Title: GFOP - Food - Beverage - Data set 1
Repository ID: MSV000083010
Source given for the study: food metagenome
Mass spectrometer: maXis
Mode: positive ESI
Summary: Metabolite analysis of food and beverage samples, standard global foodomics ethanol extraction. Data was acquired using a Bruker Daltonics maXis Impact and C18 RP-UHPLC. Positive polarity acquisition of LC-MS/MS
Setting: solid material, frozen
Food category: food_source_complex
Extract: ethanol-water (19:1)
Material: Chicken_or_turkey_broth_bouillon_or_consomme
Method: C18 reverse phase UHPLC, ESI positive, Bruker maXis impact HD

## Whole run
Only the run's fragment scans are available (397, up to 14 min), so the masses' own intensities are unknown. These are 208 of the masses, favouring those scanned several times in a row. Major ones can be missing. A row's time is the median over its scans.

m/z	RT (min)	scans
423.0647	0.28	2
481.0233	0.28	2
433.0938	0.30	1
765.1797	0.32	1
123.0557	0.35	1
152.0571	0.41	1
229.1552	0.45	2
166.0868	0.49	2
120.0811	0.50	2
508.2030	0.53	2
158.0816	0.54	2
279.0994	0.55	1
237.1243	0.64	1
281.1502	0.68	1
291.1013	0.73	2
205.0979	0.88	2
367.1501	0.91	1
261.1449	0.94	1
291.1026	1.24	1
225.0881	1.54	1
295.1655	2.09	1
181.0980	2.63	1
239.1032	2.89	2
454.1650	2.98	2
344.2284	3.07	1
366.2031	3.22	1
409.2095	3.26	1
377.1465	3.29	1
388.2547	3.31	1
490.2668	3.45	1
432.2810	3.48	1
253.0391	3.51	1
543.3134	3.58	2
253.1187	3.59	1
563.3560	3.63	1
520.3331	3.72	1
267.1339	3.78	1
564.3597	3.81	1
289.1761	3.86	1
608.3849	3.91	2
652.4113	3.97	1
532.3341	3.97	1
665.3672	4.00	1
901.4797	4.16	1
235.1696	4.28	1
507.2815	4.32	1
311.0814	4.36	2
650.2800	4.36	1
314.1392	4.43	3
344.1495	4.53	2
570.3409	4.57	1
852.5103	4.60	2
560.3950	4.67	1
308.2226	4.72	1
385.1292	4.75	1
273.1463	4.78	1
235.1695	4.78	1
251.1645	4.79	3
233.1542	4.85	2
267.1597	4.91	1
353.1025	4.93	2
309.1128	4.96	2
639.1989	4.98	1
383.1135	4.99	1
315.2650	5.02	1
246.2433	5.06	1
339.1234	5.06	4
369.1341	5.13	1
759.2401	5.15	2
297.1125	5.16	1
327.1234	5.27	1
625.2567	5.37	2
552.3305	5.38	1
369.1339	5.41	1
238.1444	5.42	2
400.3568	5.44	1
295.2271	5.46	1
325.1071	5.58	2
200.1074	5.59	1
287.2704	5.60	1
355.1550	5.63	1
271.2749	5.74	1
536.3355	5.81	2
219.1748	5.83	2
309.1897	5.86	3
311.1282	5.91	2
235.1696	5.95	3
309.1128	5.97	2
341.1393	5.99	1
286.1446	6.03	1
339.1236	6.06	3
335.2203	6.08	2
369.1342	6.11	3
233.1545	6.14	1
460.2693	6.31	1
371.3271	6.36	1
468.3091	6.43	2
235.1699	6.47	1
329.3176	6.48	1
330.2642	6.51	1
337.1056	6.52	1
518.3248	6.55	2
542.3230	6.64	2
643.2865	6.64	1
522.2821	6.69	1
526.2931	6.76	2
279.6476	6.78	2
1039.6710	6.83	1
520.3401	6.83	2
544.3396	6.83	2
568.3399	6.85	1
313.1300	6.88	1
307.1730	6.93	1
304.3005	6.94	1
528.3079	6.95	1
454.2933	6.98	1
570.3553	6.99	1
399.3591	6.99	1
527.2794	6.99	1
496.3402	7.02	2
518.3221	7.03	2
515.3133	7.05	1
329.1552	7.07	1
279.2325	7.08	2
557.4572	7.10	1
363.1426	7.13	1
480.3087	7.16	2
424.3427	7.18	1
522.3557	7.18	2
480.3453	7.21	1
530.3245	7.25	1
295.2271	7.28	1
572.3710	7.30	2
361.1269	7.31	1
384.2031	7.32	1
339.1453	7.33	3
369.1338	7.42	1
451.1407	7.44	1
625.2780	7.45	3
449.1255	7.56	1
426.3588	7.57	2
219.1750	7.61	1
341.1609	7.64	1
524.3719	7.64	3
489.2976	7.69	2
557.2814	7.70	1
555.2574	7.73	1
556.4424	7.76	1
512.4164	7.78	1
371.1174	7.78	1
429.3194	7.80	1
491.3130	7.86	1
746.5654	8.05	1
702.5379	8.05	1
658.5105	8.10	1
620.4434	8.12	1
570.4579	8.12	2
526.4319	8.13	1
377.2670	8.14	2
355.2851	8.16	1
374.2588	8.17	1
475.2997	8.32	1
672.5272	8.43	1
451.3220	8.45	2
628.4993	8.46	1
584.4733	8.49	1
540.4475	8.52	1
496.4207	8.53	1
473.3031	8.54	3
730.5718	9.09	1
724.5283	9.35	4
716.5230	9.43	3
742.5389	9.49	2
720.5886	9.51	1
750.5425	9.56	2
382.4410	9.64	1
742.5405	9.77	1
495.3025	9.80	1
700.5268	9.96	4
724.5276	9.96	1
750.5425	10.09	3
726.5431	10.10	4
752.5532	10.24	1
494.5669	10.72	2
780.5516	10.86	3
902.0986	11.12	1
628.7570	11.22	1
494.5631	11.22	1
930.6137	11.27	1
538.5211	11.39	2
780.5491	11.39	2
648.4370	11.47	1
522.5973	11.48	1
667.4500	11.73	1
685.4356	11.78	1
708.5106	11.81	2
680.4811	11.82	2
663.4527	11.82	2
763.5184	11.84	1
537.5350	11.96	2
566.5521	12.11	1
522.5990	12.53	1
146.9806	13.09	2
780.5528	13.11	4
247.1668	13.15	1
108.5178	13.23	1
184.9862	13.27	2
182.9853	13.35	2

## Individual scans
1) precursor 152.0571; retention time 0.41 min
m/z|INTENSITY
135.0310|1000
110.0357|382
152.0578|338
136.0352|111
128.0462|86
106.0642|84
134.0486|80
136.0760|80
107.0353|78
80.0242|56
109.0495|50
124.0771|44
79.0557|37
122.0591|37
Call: Neutral formula C5H5N5O ([M+H]+); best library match guanine, SMILES Nc1nc(O)c2[nH]cnc2n1. Ambiguous: Isoguanine (Nc1nc(=O)[nH]c2nc[nH]c12) fits too.
Annotated peaks:
  152.0578 C5H6N5O+ (precursor)
  135.0310 C5H3N4O+ (NH3 lost)
  110.0357 C4H4N3O+ (CH2N2 lost)

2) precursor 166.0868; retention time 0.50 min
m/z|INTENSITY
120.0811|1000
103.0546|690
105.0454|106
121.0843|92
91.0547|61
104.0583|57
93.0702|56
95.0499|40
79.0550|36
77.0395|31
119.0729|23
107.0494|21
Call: [M+H]+ of Phenylalanine (C9H11NO2); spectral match. NC(Cc1ccccc1)C(=O)O. Belongs to Organic acids and derivatives / Carboxylic acids and derivatives.
Annotated peaks:
  120.0811 C8H10N+ phenylalanine immonium
  103.0546 C8H7+ (CH5NO2 lost)
  95.0499 C6H7O+ (C3H5NO lost)
  93.0702 C7H9+ (*Cc1ccccc1)
  91.0547 C7H7+ benzyl/tropylium
  79.0550 C6H7+ (*c1ccccc1)

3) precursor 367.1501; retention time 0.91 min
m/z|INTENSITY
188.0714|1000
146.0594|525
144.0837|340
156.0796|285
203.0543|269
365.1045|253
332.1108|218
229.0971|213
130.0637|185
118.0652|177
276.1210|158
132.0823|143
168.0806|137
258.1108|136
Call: Tentatively 1-beta-D-Glucopyranosyl-L-tryptophan, NC(Cc1cn(C2OC(CO)C(O)C(O)C2O)c2ccccc12)C(=O)O (C17H22N2O7, [M+H]+). (p = 0.69). Class: Nucleoside and nucleotide analogues.
Annotated peaks:
  258.1108 C12H18O6+•
  229.0971 C13H13N2O2+
  203.0543 C8H11O6+
  188.0714 C11H10NO2+
  168.0806 C12H10N+
  146.0594 C9H8NO+
  118.0652 C8H8N+
Structure candidates for C17H22N2O7 [M+H]+, most likely first:
  1-beta-D-Glucopyranosyl-L-tryptophan, NC(Cc1cn(C2OC(CO)C(O)C(O)C2O)c2ccccc12)C(=O)O (0.69)
  Tryptophan 2-C-mannoside, NC(Cc1c(C2OC(CO)C(O)C(O)C2O)[nH]c2ccccc12)C(=O)O (0.09)
  not listed (0.22)

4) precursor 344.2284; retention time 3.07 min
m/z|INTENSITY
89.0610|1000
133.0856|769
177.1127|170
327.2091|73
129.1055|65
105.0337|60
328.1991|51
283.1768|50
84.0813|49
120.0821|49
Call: Best structure, with high confidence: heptaethylene glycol, OCCOCCOCCOCCOCCOCCOCCO (C14H30O8, [M+NH4]+).

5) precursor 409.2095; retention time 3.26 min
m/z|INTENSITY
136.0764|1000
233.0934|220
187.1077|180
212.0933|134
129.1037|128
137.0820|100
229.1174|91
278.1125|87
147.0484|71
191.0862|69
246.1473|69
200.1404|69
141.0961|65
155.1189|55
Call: Tentatively Tyr-Leu-Asn, CC(C)CC(NC(=O)C(N)Cc1ccc(O)cc1)C(=O)NC(CC(N)=O)C(=O)O or a related isomer (C19H28N4O6, [M+H]+). (p = 0.51).
Annotated peaks:
  278.1125 C13H16N3O4+
  233.0934 C12H13N2O3+
  212.0933 C10H14NO4+
  200.1404 C9H18N3O2+
  191.0862 C15H11+
  187.1077 C8H15N2O3+
  155.1189 C8H15N2O+
  136.0764 C8H10NO+

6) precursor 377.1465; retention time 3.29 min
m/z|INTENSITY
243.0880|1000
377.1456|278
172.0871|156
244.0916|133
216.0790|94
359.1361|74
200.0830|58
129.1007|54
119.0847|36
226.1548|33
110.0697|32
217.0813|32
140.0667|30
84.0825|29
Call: C17H20N4O6, [M+H]+: Riboflavin or an isomer (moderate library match). Cc1cc2nc3c(=O)[nH]c(=O)nc-3n(CC(O)C(O)C(O)CO)c2cc1C. Belongs to Organoheterocyclic compounds > Pteridines and derivatives.
Annotated peaks:
  377.1456 C17H21N4O6+ (precursor)
  359.1361 C17H19N4O5+ (H2O lost)
  200.0830 C11H10N3O+
  172.0871 C10H10N3+

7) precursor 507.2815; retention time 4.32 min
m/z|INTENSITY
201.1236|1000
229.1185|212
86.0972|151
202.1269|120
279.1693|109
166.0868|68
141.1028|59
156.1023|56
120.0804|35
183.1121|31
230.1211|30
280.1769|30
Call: Tentatively CC(C)CC(NC(=O)C(NC(=O)C(N)CCC(=O)O)C(C)C)C(=O)NC(Cc1ccccc1)C(=O)O or a related isomer (C25H38N4O7, [M+H]+). (p = 0.53). Class: Polypeptides.
Annotated peaks:
  229.1185 C10H17N2O4+
  201.1236 C9H17N2O3+
  166.0868 C9H12NO2+
  156.1023 C8H14NO2+
  141.1028 C7H13N2O+
  86.0972 C5H12N+

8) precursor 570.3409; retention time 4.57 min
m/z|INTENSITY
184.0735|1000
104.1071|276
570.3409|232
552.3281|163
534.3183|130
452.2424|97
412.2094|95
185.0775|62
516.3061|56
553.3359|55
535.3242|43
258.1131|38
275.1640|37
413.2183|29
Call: A weak lead: LPC 18:1;O3, C26H52NO10P, [M+H]+. (p = 0.91).
Annotated peaks:
  570.3409 C26H53NO10P+ (precursor)
  552.3281 C26H51NO9P+ (H2O lost)
  534.3183 C26H49NO8P+ (2 H2O lost)
  452.2424 C20H39NO8P+
  412.2094 C17H35NO8P+
  184.0735 C5H15NO4P+
  104.1071 C5H14NO+

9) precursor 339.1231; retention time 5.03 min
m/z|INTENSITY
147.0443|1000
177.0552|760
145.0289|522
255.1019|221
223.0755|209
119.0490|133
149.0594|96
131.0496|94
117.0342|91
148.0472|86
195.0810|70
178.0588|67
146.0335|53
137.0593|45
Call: Level 2: Demethoxycurcumin | C20H18O5 | [M+H]+ | COc1cc(C=CC(=O)CC(=O)C=Cc2ccc(O)cc2)ccc1O. Class: Diarylheptanoids.
Annotated peaks:
  255.1019 C16H15O3+ (C4H4O2 lost)
  223.0755 C15H11O2+
  195.0810 C14H11O+
  177.0552 C10H9O3+ feruloyl acylium
  149.0594 C9H9O2+
  147.0443 C9H7O2+ coumaroyl acylium
  145.0289 C9H5O2+
  137.0593 C8H9O2+
  131.0496 C9H7O+
  119.0490 C8H7O+ (*C=Cc1ccc(O)cc1)
  117.0342 C8H5O+

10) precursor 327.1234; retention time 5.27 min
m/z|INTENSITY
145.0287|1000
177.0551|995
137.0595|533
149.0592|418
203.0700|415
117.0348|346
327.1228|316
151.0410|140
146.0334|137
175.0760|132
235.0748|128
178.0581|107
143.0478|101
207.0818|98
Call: Tentatively 1,5-Bis(4-hydroxy-3-methoxyphenyl)-1,4-pentadien-3-one, COc1cc(C=CC(=O)C=Cc2ccc(O)c(OC)c2)ccc1O (C19H18O5, [M+H]+). (p = 0.58). Class: Cinnamic acids and derivatives.
Annotated peaks:
  327.1228 C19H19O5+ (precursor)
  235.0748 C16H11O2+ (C3H8O3 lost)
  207.0818 C15H11O+
  203.0700 C12H11O3+
  177.0551 C10H9O3+
  175.0760 C11H11O2+
  149.0592 C9H9O2+
  145.0287 C9H5O2+
  137.0595 C8H9O2+
Structure candidates for C19H18O5 [M+H]+, most likely first:
  1,5-Bis(4-hydroxy-3-methoxyphenyl)-1,4-pentadien-3-one, COc1cc(C=CC(=O)C=Cc2ccc(O)c(OC)c2)ccc1O (0.58)
  1,5-bis(2-hydroxy-5-methoxyphenyl)penta-1,4-dien-3-one, COc1ccc(O)c(C=CC(=O)C=Cc2cc(OC)ccc2O)c1 (0.09)
  not listed (0.33)

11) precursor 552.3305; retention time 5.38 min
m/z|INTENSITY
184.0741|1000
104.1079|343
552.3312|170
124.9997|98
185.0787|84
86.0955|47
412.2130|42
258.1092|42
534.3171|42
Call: A weak lead: LPC 18:2;O2, C26H50NO9P, [M+H]+. (p = 0.90).
Annotated peaks:
  552.3312 C26H51NO9P+ (precursor)
  534.3171 C26H49NO8P+ (H2O lost)
  258.1092 C8H21NO6P+
  184.0741 C5H15NO4P+
  124.9997 C2H6O4P+
  104.1079 C5H14NO+

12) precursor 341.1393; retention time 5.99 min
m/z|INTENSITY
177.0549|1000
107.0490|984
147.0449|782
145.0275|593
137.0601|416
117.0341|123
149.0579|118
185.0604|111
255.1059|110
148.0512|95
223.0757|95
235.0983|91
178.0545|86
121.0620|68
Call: Tentatively COc1cc(C=CC(=O)CC(=O)CCc2ccc(O)cc2)ccc1O (C20H20O5, [M+H]+). (p = 0.53). Class: Diarylheptanoids.
Annotated peaks:
  235.0983 C13H15O4+
  223.0757 C15H11O2+
  185.0604 C12H9O2+
  177.0549 C10H9O3+
  147.0449 C9H7O2+
  137.0601 C8H9O2+
  117.0341 C8H5O+
  107.0490 C7H7O+
Structure candidates for C20H20O5 [M+H]+, most likely first:
  COc1cc(C=CC(=O)CC(=O)CCc2ccc(O)cc2)ccc1O (0.53)
  not listed (0.47)

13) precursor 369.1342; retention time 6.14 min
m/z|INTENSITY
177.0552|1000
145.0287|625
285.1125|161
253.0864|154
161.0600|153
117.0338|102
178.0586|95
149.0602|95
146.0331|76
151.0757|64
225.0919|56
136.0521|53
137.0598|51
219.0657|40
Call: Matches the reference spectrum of curcumin. Formula C21H20O6, ion [M+H]+, structure c1(C=CC(=O)CC(=O)C=Cc2ccc(O)c(OC)c2)ccc(O)c(OC)c1. Could also be COc1cc(C=CC(=O)C=C(O)C=Cc2ccc(O)c(OC)c2)ccc1O. Belongs to Diarylheptanoids.
Annotated peaks:
  285.1125 C17H17O4+ (C4H4O2 lost)
  253.0864 C16H13O3+
  225.0919 C15H13O2+
  219.0657 C12H11O4+
  177.0552 C10H9O3+
  161.0600 C10H9O2+
  151.0757 C9H11O2+
  149.0602 C9H9O2+
  145.0287 C9H5O2+
  137.0598 C8H9O2+
  117.0338 C8H5O+

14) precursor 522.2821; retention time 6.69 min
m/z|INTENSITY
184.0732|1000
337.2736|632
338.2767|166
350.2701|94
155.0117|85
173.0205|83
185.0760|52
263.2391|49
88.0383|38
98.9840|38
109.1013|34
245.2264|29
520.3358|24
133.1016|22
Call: A weak lead: LPS 18:2, C24H44NO9P, [M+H]+. (p = 0.66).
Annotated peaks:
  350.2701 C21H36NO3+
  337.2736 C21H37O3+
  184.0732 C5H15NO4P+
  173.0205 C3H10O6P+
  155.0117 C3H8O5P+

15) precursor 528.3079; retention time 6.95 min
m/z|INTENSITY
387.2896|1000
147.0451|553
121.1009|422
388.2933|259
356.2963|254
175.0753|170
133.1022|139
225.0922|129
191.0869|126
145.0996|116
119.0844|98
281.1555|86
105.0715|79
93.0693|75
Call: Lipid: LPE 22:5 (C27H46NO7P, [M+H]+).
Annotated peaks:
  387.2896 C25H39O3+
  356.2963 C24H38NO+
  281.1555 C19H21O2+
  225.0922 C15H13O2+
  191.0869 C15H11+
  175.0753 C11H11O2+
  147.0451 C9H7O2+
  133.1022 C10H13+
  121.1009 C9H13+
  93.0693 C7H9+

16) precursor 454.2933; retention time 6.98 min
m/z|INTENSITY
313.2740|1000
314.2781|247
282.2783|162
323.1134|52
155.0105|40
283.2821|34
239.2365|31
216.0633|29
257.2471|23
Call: LPE 16:0, C21H44NO7P, [M+H]+; lysophosphatidylethanolamine by its class-specific fragments. Branching and the place of the chain on the backbone are not determined.
Annotated peaks:
  313.2740 C19H37O3+
  282.2783 C18H36NO+
  155.0105 C3H8O5P+

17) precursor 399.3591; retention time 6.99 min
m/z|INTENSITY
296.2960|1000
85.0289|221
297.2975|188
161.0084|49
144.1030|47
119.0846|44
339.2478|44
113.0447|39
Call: [M+H]+ of C23H46N2O3; probably pendecamaine, CCCCCCCCCCCCCCCC(=O)NCCC[N+](C)(C)CC(=O)[O-] or a near isomer. (p = 0.78). Class: Carboxylic acids and derivatives.
Annotated peaks:
  296.2960 C19H38NO+
  144.1030 C7H14NO2+
  85.0289 C4H5O2+

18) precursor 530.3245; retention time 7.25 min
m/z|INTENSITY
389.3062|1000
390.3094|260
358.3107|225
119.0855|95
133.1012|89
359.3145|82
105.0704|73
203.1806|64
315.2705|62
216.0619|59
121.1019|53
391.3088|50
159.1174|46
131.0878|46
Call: Level 3: LPE 22:4 | C27H48NO7P | [M+H]+.
Annotated peaks:
  389.3062 C25H41O3+
  358.3107 C24H40NO+
  315.2705 C22H35O+
  203.1806 C15H23+
  159.1174 C12H15+
  133.1012 C10H13+
  121.1019 C9H13+
  119.0855 C9H11+
  105.0704 C8H9+

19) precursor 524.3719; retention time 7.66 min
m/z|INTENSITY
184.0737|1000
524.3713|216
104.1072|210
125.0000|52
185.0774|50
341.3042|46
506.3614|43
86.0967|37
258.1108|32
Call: lysophosphatidylcholine; LPC 18:0; C26H54NO7P; [M+H]+.
Annotated peaks:
  524.3713 C26H55NO7P+ (precursor)
  506.3614 C26H53NO6P+ (H2O lost)
  341.3042 C21H41O3+
  184.0737 C5H15NO4P+
  125.0000 C2H6O4P+
  104.1072 C5H14NO+

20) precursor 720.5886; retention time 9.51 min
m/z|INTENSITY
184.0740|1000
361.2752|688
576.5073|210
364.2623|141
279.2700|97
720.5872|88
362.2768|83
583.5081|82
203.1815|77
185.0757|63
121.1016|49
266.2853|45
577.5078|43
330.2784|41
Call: Level 3: PC O-32:0 | C40H82NO7P | [M+H]+.
Annotated peaks:
  720.5872 C40H83NO7P+ (precursor)
  583.5081 C39H67O3+
  361.2752 C23H37O3+
  330.2784 C22H36NO+
  279.2700 C19H35O+
  266.2853 C18H36N+
  184.0740 C5H15NO4P+
  121.1016 C9H13+

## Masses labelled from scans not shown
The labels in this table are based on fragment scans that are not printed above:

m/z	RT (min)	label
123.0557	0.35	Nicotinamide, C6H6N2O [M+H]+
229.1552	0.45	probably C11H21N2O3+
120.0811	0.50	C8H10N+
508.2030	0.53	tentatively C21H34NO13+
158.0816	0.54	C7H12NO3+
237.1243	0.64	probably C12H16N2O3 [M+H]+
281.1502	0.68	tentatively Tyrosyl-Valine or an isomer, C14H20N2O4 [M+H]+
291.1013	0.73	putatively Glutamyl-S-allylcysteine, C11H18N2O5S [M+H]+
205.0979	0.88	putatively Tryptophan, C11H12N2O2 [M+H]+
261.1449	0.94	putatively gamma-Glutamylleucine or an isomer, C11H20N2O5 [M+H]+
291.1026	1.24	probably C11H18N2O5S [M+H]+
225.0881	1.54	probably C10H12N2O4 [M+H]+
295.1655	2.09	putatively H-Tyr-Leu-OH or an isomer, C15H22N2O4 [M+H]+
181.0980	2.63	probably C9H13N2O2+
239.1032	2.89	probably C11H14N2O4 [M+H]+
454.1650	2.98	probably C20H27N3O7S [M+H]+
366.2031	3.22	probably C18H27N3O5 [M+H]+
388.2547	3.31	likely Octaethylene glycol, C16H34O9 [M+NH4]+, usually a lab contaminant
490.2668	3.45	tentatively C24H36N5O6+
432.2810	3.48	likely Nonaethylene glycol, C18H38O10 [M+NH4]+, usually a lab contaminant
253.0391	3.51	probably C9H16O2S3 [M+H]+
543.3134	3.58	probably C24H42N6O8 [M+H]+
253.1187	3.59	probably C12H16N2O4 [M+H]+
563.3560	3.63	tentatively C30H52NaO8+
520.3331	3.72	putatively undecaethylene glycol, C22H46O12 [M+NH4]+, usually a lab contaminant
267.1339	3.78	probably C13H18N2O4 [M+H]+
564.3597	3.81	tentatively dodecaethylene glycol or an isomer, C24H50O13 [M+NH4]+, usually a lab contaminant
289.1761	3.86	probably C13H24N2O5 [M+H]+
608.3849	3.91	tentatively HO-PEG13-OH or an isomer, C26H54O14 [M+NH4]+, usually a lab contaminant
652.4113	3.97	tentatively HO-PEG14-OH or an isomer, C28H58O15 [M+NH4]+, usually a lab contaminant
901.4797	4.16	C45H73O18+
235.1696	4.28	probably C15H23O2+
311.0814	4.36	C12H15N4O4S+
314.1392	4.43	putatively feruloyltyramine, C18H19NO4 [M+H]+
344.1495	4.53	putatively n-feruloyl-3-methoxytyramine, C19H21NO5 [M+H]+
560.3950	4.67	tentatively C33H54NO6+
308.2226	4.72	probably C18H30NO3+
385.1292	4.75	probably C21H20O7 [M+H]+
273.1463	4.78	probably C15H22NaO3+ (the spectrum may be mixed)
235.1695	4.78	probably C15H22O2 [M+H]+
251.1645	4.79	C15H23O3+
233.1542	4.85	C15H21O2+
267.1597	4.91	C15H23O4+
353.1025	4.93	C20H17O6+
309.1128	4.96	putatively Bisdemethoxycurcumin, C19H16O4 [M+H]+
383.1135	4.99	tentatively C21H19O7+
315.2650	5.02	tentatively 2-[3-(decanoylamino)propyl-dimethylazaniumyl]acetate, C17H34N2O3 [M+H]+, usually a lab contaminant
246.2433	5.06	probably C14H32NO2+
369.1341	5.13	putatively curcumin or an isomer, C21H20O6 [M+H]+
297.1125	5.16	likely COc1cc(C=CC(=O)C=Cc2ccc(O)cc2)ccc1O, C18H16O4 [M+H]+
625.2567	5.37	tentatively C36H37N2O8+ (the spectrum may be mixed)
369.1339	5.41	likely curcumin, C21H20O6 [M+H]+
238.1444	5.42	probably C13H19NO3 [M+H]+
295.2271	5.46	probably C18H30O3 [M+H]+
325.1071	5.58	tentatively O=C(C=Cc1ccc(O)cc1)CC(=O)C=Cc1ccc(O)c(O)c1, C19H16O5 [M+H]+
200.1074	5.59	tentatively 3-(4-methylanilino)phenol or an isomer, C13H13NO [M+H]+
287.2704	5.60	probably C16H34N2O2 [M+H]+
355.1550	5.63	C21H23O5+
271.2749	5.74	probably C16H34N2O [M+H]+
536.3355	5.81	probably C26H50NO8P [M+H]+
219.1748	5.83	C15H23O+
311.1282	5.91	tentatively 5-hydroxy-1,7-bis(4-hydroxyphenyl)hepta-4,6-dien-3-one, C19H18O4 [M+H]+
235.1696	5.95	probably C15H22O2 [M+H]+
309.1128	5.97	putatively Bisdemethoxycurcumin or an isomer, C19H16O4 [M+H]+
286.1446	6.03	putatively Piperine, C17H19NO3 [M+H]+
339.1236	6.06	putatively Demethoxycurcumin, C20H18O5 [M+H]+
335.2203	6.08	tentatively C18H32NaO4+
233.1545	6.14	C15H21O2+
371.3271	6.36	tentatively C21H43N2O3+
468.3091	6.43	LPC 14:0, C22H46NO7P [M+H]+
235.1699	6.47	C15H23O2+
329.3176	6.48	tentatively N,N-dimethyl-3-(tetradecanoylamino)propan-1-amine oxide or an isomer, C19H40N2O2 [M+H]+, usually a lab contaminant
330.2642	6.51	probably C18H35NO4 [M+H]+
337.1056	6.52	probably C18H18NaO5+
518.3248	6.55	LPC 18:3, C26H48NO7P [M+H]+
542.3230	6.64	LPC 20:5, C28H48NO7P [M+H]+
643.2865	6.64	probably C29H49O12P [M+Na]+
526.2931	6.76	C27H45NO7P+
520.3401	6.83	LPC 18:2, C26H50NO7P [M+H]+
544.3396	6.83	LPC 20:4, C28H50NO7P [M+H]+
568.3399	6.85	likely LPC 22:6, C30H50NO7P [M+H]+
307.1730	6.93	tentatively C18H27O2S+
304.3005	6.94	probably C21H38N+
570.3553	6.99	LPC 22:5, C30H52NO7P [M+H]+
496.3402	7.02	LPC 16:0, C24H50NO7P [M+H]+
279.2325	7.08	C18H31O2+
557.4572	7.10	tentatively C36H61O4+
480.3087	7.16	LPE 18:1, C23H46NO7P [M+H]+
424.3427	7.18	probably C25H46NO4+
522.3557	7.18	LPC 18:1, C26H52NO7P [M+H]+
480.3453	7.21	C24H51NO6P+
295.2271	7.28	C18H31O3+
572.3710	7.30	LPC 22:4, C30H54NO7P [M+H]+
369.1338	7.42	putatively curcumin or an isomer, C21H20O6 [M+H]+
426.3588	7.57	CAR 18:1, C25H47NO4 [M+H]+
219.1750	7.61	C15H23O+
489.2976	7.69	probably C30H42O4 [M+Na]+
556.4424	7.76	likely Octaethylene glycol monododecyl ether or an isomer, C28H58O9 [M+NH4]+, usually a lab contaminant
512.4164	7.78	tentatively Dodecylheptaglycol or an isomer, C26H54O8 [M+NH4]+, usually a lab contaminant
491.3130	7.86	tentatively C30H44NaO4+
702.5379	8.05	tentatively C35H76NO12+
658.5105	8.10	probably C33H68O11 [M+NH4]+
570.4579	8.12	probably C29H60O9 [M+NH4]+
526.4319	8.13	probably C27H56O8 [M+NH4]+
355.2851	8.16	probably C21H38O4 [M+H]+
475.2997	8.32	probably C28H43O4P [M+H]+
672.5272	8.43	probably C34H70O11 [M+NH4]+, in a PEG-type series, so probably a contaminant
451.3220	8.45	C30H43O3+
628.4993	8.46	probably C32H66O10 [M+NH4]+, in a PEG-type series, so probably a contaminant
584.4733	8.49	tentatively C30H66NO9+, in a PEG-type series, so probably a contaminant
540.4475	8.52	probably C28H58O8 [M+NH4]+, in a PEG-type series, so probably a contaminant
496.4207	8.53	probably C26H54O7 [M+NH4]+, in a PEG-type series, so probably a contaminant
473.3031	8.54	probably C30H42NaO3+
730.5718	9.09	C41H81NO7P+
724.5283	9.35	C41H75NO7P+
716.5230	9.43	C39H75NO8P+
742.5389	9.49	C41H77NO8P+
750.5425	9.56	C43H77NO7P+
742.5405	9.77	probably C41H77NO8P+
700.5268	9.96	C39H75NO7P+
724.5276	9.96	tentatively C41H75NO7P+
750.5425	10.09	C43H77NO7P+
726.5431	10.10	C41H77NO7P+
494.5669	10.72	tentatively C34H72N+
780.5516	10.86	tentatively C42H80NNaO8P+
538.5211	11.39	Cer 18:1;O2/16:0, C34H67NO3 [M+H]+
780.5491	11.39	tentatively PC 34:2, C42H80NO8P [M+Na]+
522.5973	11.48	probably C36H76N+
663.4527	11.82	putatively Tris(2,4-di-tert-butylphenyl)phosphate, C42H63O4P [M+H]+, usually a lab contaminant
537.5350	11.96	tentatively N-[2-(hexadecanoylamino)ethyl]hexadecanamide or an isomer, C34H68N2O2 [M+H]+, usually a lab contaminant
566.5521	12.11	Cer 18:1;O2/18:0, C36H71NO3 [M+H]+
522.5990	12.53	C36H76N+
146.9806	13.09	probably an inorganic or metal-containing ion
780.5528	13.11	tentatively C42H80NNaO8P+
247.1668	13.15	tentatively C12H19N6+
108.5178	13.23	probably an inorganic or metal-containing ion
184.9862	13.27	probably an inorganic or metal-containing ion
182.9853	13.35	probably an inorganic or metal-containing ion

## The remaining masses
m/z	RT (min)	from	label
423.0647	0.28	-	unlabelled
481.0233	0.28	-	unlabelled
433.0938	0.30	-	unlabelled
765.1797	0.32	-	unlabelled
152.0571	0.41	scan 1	putatively guanine or an isomer, C5H5N5O [M+H]+
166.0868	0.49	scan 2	putatively Phenylalanine, C9H11NO2 [M+H]+
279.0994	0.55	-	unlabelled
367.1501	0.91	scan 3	tentatively 1-beta-D-Glucopyranosyl-L-tryptophan, C17H22N2O7 [M+H]+
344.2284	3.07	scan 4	likely heptaethylene glycol, C14H30O8 [M+NH4]+, usually a lab contaminant
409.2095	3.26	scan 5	tentatively Tyr-Leu-Asn or an isomer, C19H28N4O6 [M+H]+
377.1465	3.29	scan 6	tentatively Riboflavin or an isomer, C17H20N4O6 [M+H]+
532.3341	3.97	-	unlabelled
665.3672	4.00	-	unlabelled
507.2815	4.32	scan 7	tentatively CC(C)CC(NC(=O)C(NC(=O)C(N)CCC(=O)O)C(C)C)C(=O)NC(Cc1ccccc1)C(=O)O or an isomer, C25H38N4O7 [M+H]+
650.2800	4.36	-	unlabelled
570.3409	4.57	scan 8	tentatively LPC 18:1;O3, C26H52NO10P [M+H]+
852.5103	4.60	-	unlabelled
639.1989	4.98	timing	probably [2M+Na]+ of the molecule that gives 309.1128 (putatively Bisdemethoxycurcumin)
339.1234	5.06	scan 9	putatively Demethoxycurcumin, C20H18O5 [M+H]+
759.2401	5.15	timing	probably [2M+Na]+ of the molecule that gives 369.1341 (putatively curcumin or an isomer)
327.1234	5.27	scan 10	tentatively 1,5-Bis(4-hydroxy-3-methoxyphenyl)-1,4-pentadien-3-one, C19H18O5 [M+H]+
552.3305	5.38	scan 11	tentatively LPC 18:2;O2, C26H50NO9P [M+H]+
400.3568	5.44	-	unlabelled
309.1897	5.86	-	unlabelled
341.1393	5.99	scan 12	tentatively COc1cc(C=CC(=O)CC(=O)CCc2ccc(O)cc2)ccc1O, C20H20O5 [M+H]+
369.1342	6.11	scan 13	putatively curcumin or an isomer, C21H20O6 [M+H]+
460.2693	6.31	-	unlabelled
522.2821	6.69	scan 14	tentatively LPS 18:2, C24H44NO9P [M+H]+
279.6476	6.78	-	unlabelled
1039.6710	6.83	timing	probably [2M+H]+ of the molecule that gives 520.3401 (LPC 18:2)
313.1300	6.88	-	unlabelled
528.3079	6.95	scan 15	LPE 22:5, C27H46NO7P [M+H]+
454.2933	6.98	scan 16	LPE 16:0, C21H44NO7P [M+H]+
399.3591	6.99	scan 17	likely pendecamaine or an isomer, C23H46N2O3 [M+H]+, usually a lab contaminant
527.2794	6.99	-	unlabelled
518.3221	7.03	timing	probably [M+Na]+ of the molecule that gives 496.3402 (LPC 16:0)
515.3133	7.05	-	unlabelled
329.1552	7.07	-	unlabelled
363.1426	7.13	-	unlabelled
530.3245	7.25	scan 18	LPE 22:4, C27H48NO7P [M+H]+
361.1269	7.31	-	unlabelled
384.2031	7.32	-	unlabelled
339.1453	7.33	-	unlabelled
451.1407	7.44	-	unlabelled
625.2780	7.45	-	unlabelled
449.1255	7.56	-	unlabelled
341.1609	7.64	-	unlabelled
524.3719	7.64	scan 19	LPC 18:0, C26H54NO7P [M+H]+
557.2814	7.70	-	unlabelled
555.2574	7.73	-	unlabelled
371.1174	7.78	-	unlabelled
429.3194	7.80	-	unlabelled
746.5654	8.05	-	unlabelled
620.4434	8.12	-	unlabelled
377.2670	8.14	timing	probably [M+Na]+ of the molecule that gives 355.2851 (C21H38O4)
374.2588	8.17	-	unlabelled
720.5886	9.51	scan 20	PC O-32:0, C40H82NO7P [M+H]+
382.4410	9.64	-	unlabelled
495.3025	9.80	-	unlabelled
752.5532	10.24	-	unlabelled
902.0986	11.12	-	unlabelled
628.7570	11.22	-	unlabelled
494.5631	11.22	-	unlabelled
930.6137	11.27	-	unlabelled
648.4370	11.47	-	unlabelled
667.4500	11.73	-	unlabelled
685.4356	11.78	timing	probably [M+Na]+ of the molecule that gives 663.4527 (putatively Tris(2,4-di-tert-butylphenyl)phosphate), usually a lab contaminant
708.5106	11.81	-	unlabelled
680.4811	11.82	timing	probably [M+NH4]+ of the molecule that gives 663.4527 (putatively Tris(2,4-di-tert-butylphenyl)phosphate), usually a lab contaminant
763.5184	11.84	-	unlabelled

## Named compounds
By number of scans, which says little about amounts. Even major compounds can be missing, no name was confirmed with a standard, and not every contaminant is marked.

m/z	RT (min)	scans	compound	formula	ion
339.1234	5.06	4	putatively Demethoxycurcumin	C20H18O5	[M+H]+
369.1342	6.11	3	putatively curcumin or an isomer	C21H20O6	[M+H]+
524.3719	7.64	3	LPC 18:0	C26H54NO7P	[M+H]+
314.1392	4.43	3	putatively feruloyltyramine	C18H19NO4	[M+H]+
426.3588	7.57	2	CAR 18:1	C25H47NO4	[M+H]+
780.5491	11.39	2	tentatively PC 34:2	C42H80NO8P	[M+Na]+
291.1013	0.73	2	putatively Glutamyl-S-allylcysteine	C11H18N2O5S	[M+H]+
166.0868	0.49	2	putatively Phenylalanine	C9H11NO2	[M+H]+
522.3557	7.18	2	LPC 18:1	C26H52NO7P	[M+H]+
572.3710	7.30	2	LPC 22:4	C30H54NO7P	[M+H]+
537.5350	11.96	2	tentatively N-[2-(hexadecanoylamino)ethyl]hexadecanamide or an isomer, usually a lab contaminant	C34H68N2O2	[M+H]+
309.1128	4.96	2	putatively Bisdemethoxycurcumin	C19H16O4	[M+H]+
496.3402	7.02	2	LPC 16:0	C24H50NO7P	[M+H]+
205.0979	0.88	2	putatively Tryptophan	C11H12N2O2	[M+H]+
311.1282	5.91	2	tentatively 5-hydroxy-1,7-bis(4-hydroxyphenyl)hepta-4,6-dien-3-one	C19H18O4	[M+H]+
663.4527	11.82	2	putatively Tris(2,4-di-tert-butylphenyl)phosphate, usually a lab contaminant	C42H63O4P	[M+H]+
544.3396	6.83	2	LPC 20:4	C28H50NO7P	[M+H]+
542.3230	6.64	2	LPC 20:5	C28H48NO7P	[M+H]+
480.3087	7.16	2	LPE 18:1	C23H46NO7P	[M+H]+
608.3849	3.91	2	tentatively HO-PEG13-OH or an isomer, usually a lab contaminant	C26H54O14	[M+NH4]+
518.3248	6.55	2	LPC 18:3	C26H48NO7P	[M+H]+
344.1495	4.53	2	putatively n-feruloyl-3-methoxytyramine	C19H21NO5	[M+H]+
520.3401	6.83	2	LPC 18:2	C26H50NO7P	[M+H]+
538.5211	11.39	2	Cer 18:1;O2/16:0	C34H67NO3	[M+H]+
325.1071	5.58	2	tentatively O=C(C=Cc1ccc(O)cc1)CC(=O)C=Cc1ccc(O)c(O)c1	C19H16O5	[M+H]+
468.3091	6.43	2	LPC 14:0	C22H46NO7P	[M+H]+
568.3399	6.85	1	likely LPC 22:6	C30H50NO7P	[M+H]+
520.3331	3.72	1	putatively undecaethylene glycol, usually a lab contaminant	C22H46O12	[M+NH4]+
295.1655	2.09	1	putatively H-Tyr-Leu-OH or an isomer	C15H22N2O4	[M+H]+
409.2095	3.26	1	tentatively Tyr-Leu-Asn or an isomer	C19H28N4O6	[M+H]+
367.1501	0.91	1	tentatively 1-beta-D-Glucopyranosyl-L-tryptophan	C17H22N2O7	[M+H]+
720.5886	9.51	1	PC O-32:0	C40H82NO7P	[M+H]+
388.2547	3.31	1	likely Octaethylene glycol, usually a lab contaminant	C16H34O9	[M+NH4]+
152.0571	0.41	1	putatively guanine or an isomer	C5H5N5O	[M+H]+
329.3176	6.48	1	tentatively N,N-dimethyl-3-(tetradecanoylamino)propan-1-amine oxide or an isomer, usually a lab contaminant	C19H40N2O2	[M+H]+
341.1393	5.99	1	tentatively COc1cc(C=CC(=O)CC(=O)CCc2ccc(O)cc2)ccc1O	C20H20O5	[M+H]+
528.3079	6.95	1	LPE 22:5	C27H46NO7P	[M+H]+
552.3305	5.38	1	tentatively LPC 18:2;O2	C26H50NO9P	[M+H]+
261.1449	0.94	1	putatively gamma-Glutamylleucine or an isomer	C11H20N2O5	[M+H]+
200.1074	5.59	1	tentatively 3-(4-methylanilino)phenol or an isomer	C13H13NO	[M+H]+
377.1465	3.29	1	tentatively Riboflavin or an isomer	C17H20N4O6	[M+H]+
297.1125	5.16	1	likely COc1cc(C=CC(=O)C=Cc2ccc(O)cc2)ccc1O	C18H16O4	[M+H]+
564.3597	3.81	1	tentatively dodecaethylene glycol or an isomer, usually a lab contaminant	C24H50O13	[M+NH4]+
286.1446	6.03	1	putatively Piperine	C17H19NO3	[M+H]+
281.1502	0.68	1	tentatively Tyrosyl-Valine or an isomer	C14H20N2O4	[M+H]+
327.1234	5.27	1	tentatively 1,5-Bis(4-hydroxy-3-methoxyphenyl)-1,4-pentadien-3-one	C19H18O5	[M+H]+
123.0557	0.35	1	Nicotinamide	C6H6N2O	[M+H]+
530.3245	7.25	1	LPE 22:4	C27H48NO7P	[M+H]+
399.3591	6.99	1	likely pendecamaine or an isomer, usually a lab contaminant	C23H46N2O3	[M+H]+
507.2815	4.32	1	tentatively CC(C)CC(NC(=O)C(NC(=O)C(N)CCC(=O)O)C(C)C)C(=O)NC(Cc1ccccc1)C(=O)O or an isomer	C25H38N4O7	[M+H]+
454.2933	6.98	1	LPE 16:0	C21H44NO7P	[M+H]+
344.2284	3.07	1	likely heptaethylene glycol, usually a lab contaminant	C14H30O8	[M+NH4]+
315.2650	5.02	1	tentatively 2-[3-(decanoylamino)propyl-dimethylazaniumyl]acetate, usually a lab contaminant	C17H34N2O3	[M+H]+
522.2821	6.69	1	tentatively LPS 18:2	C24H44NO9P	[M+H]+
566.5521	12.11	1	Cer 18:1;O2/18:0	C36H71NO3	[M+H]+
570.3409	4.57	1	tentatively LPC 18:1;O3	C26H52NO10P	[M+H]+
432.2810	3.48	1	likely Nonaethylene glycol, usually a lab contaminant	C18H38O10	[M+NH4]+
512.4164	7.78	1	tentatively Dodecylheptaglycol or an isomer, usually a lab contaminant	C26H54O8	[M+NH4]+
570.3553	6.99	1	LPC 22:5	C30H52NO7P	[M+H]+
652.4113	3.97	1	tentatively HO-PEG14-OH or an isomer, usually a lab contaminant	C28H58O15	[M+NH4]+
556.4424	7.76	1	likely Octaethylene glycol monododecyl ether or an isomer, usually a lab contaminant	C28H58O9	[M+NH4]+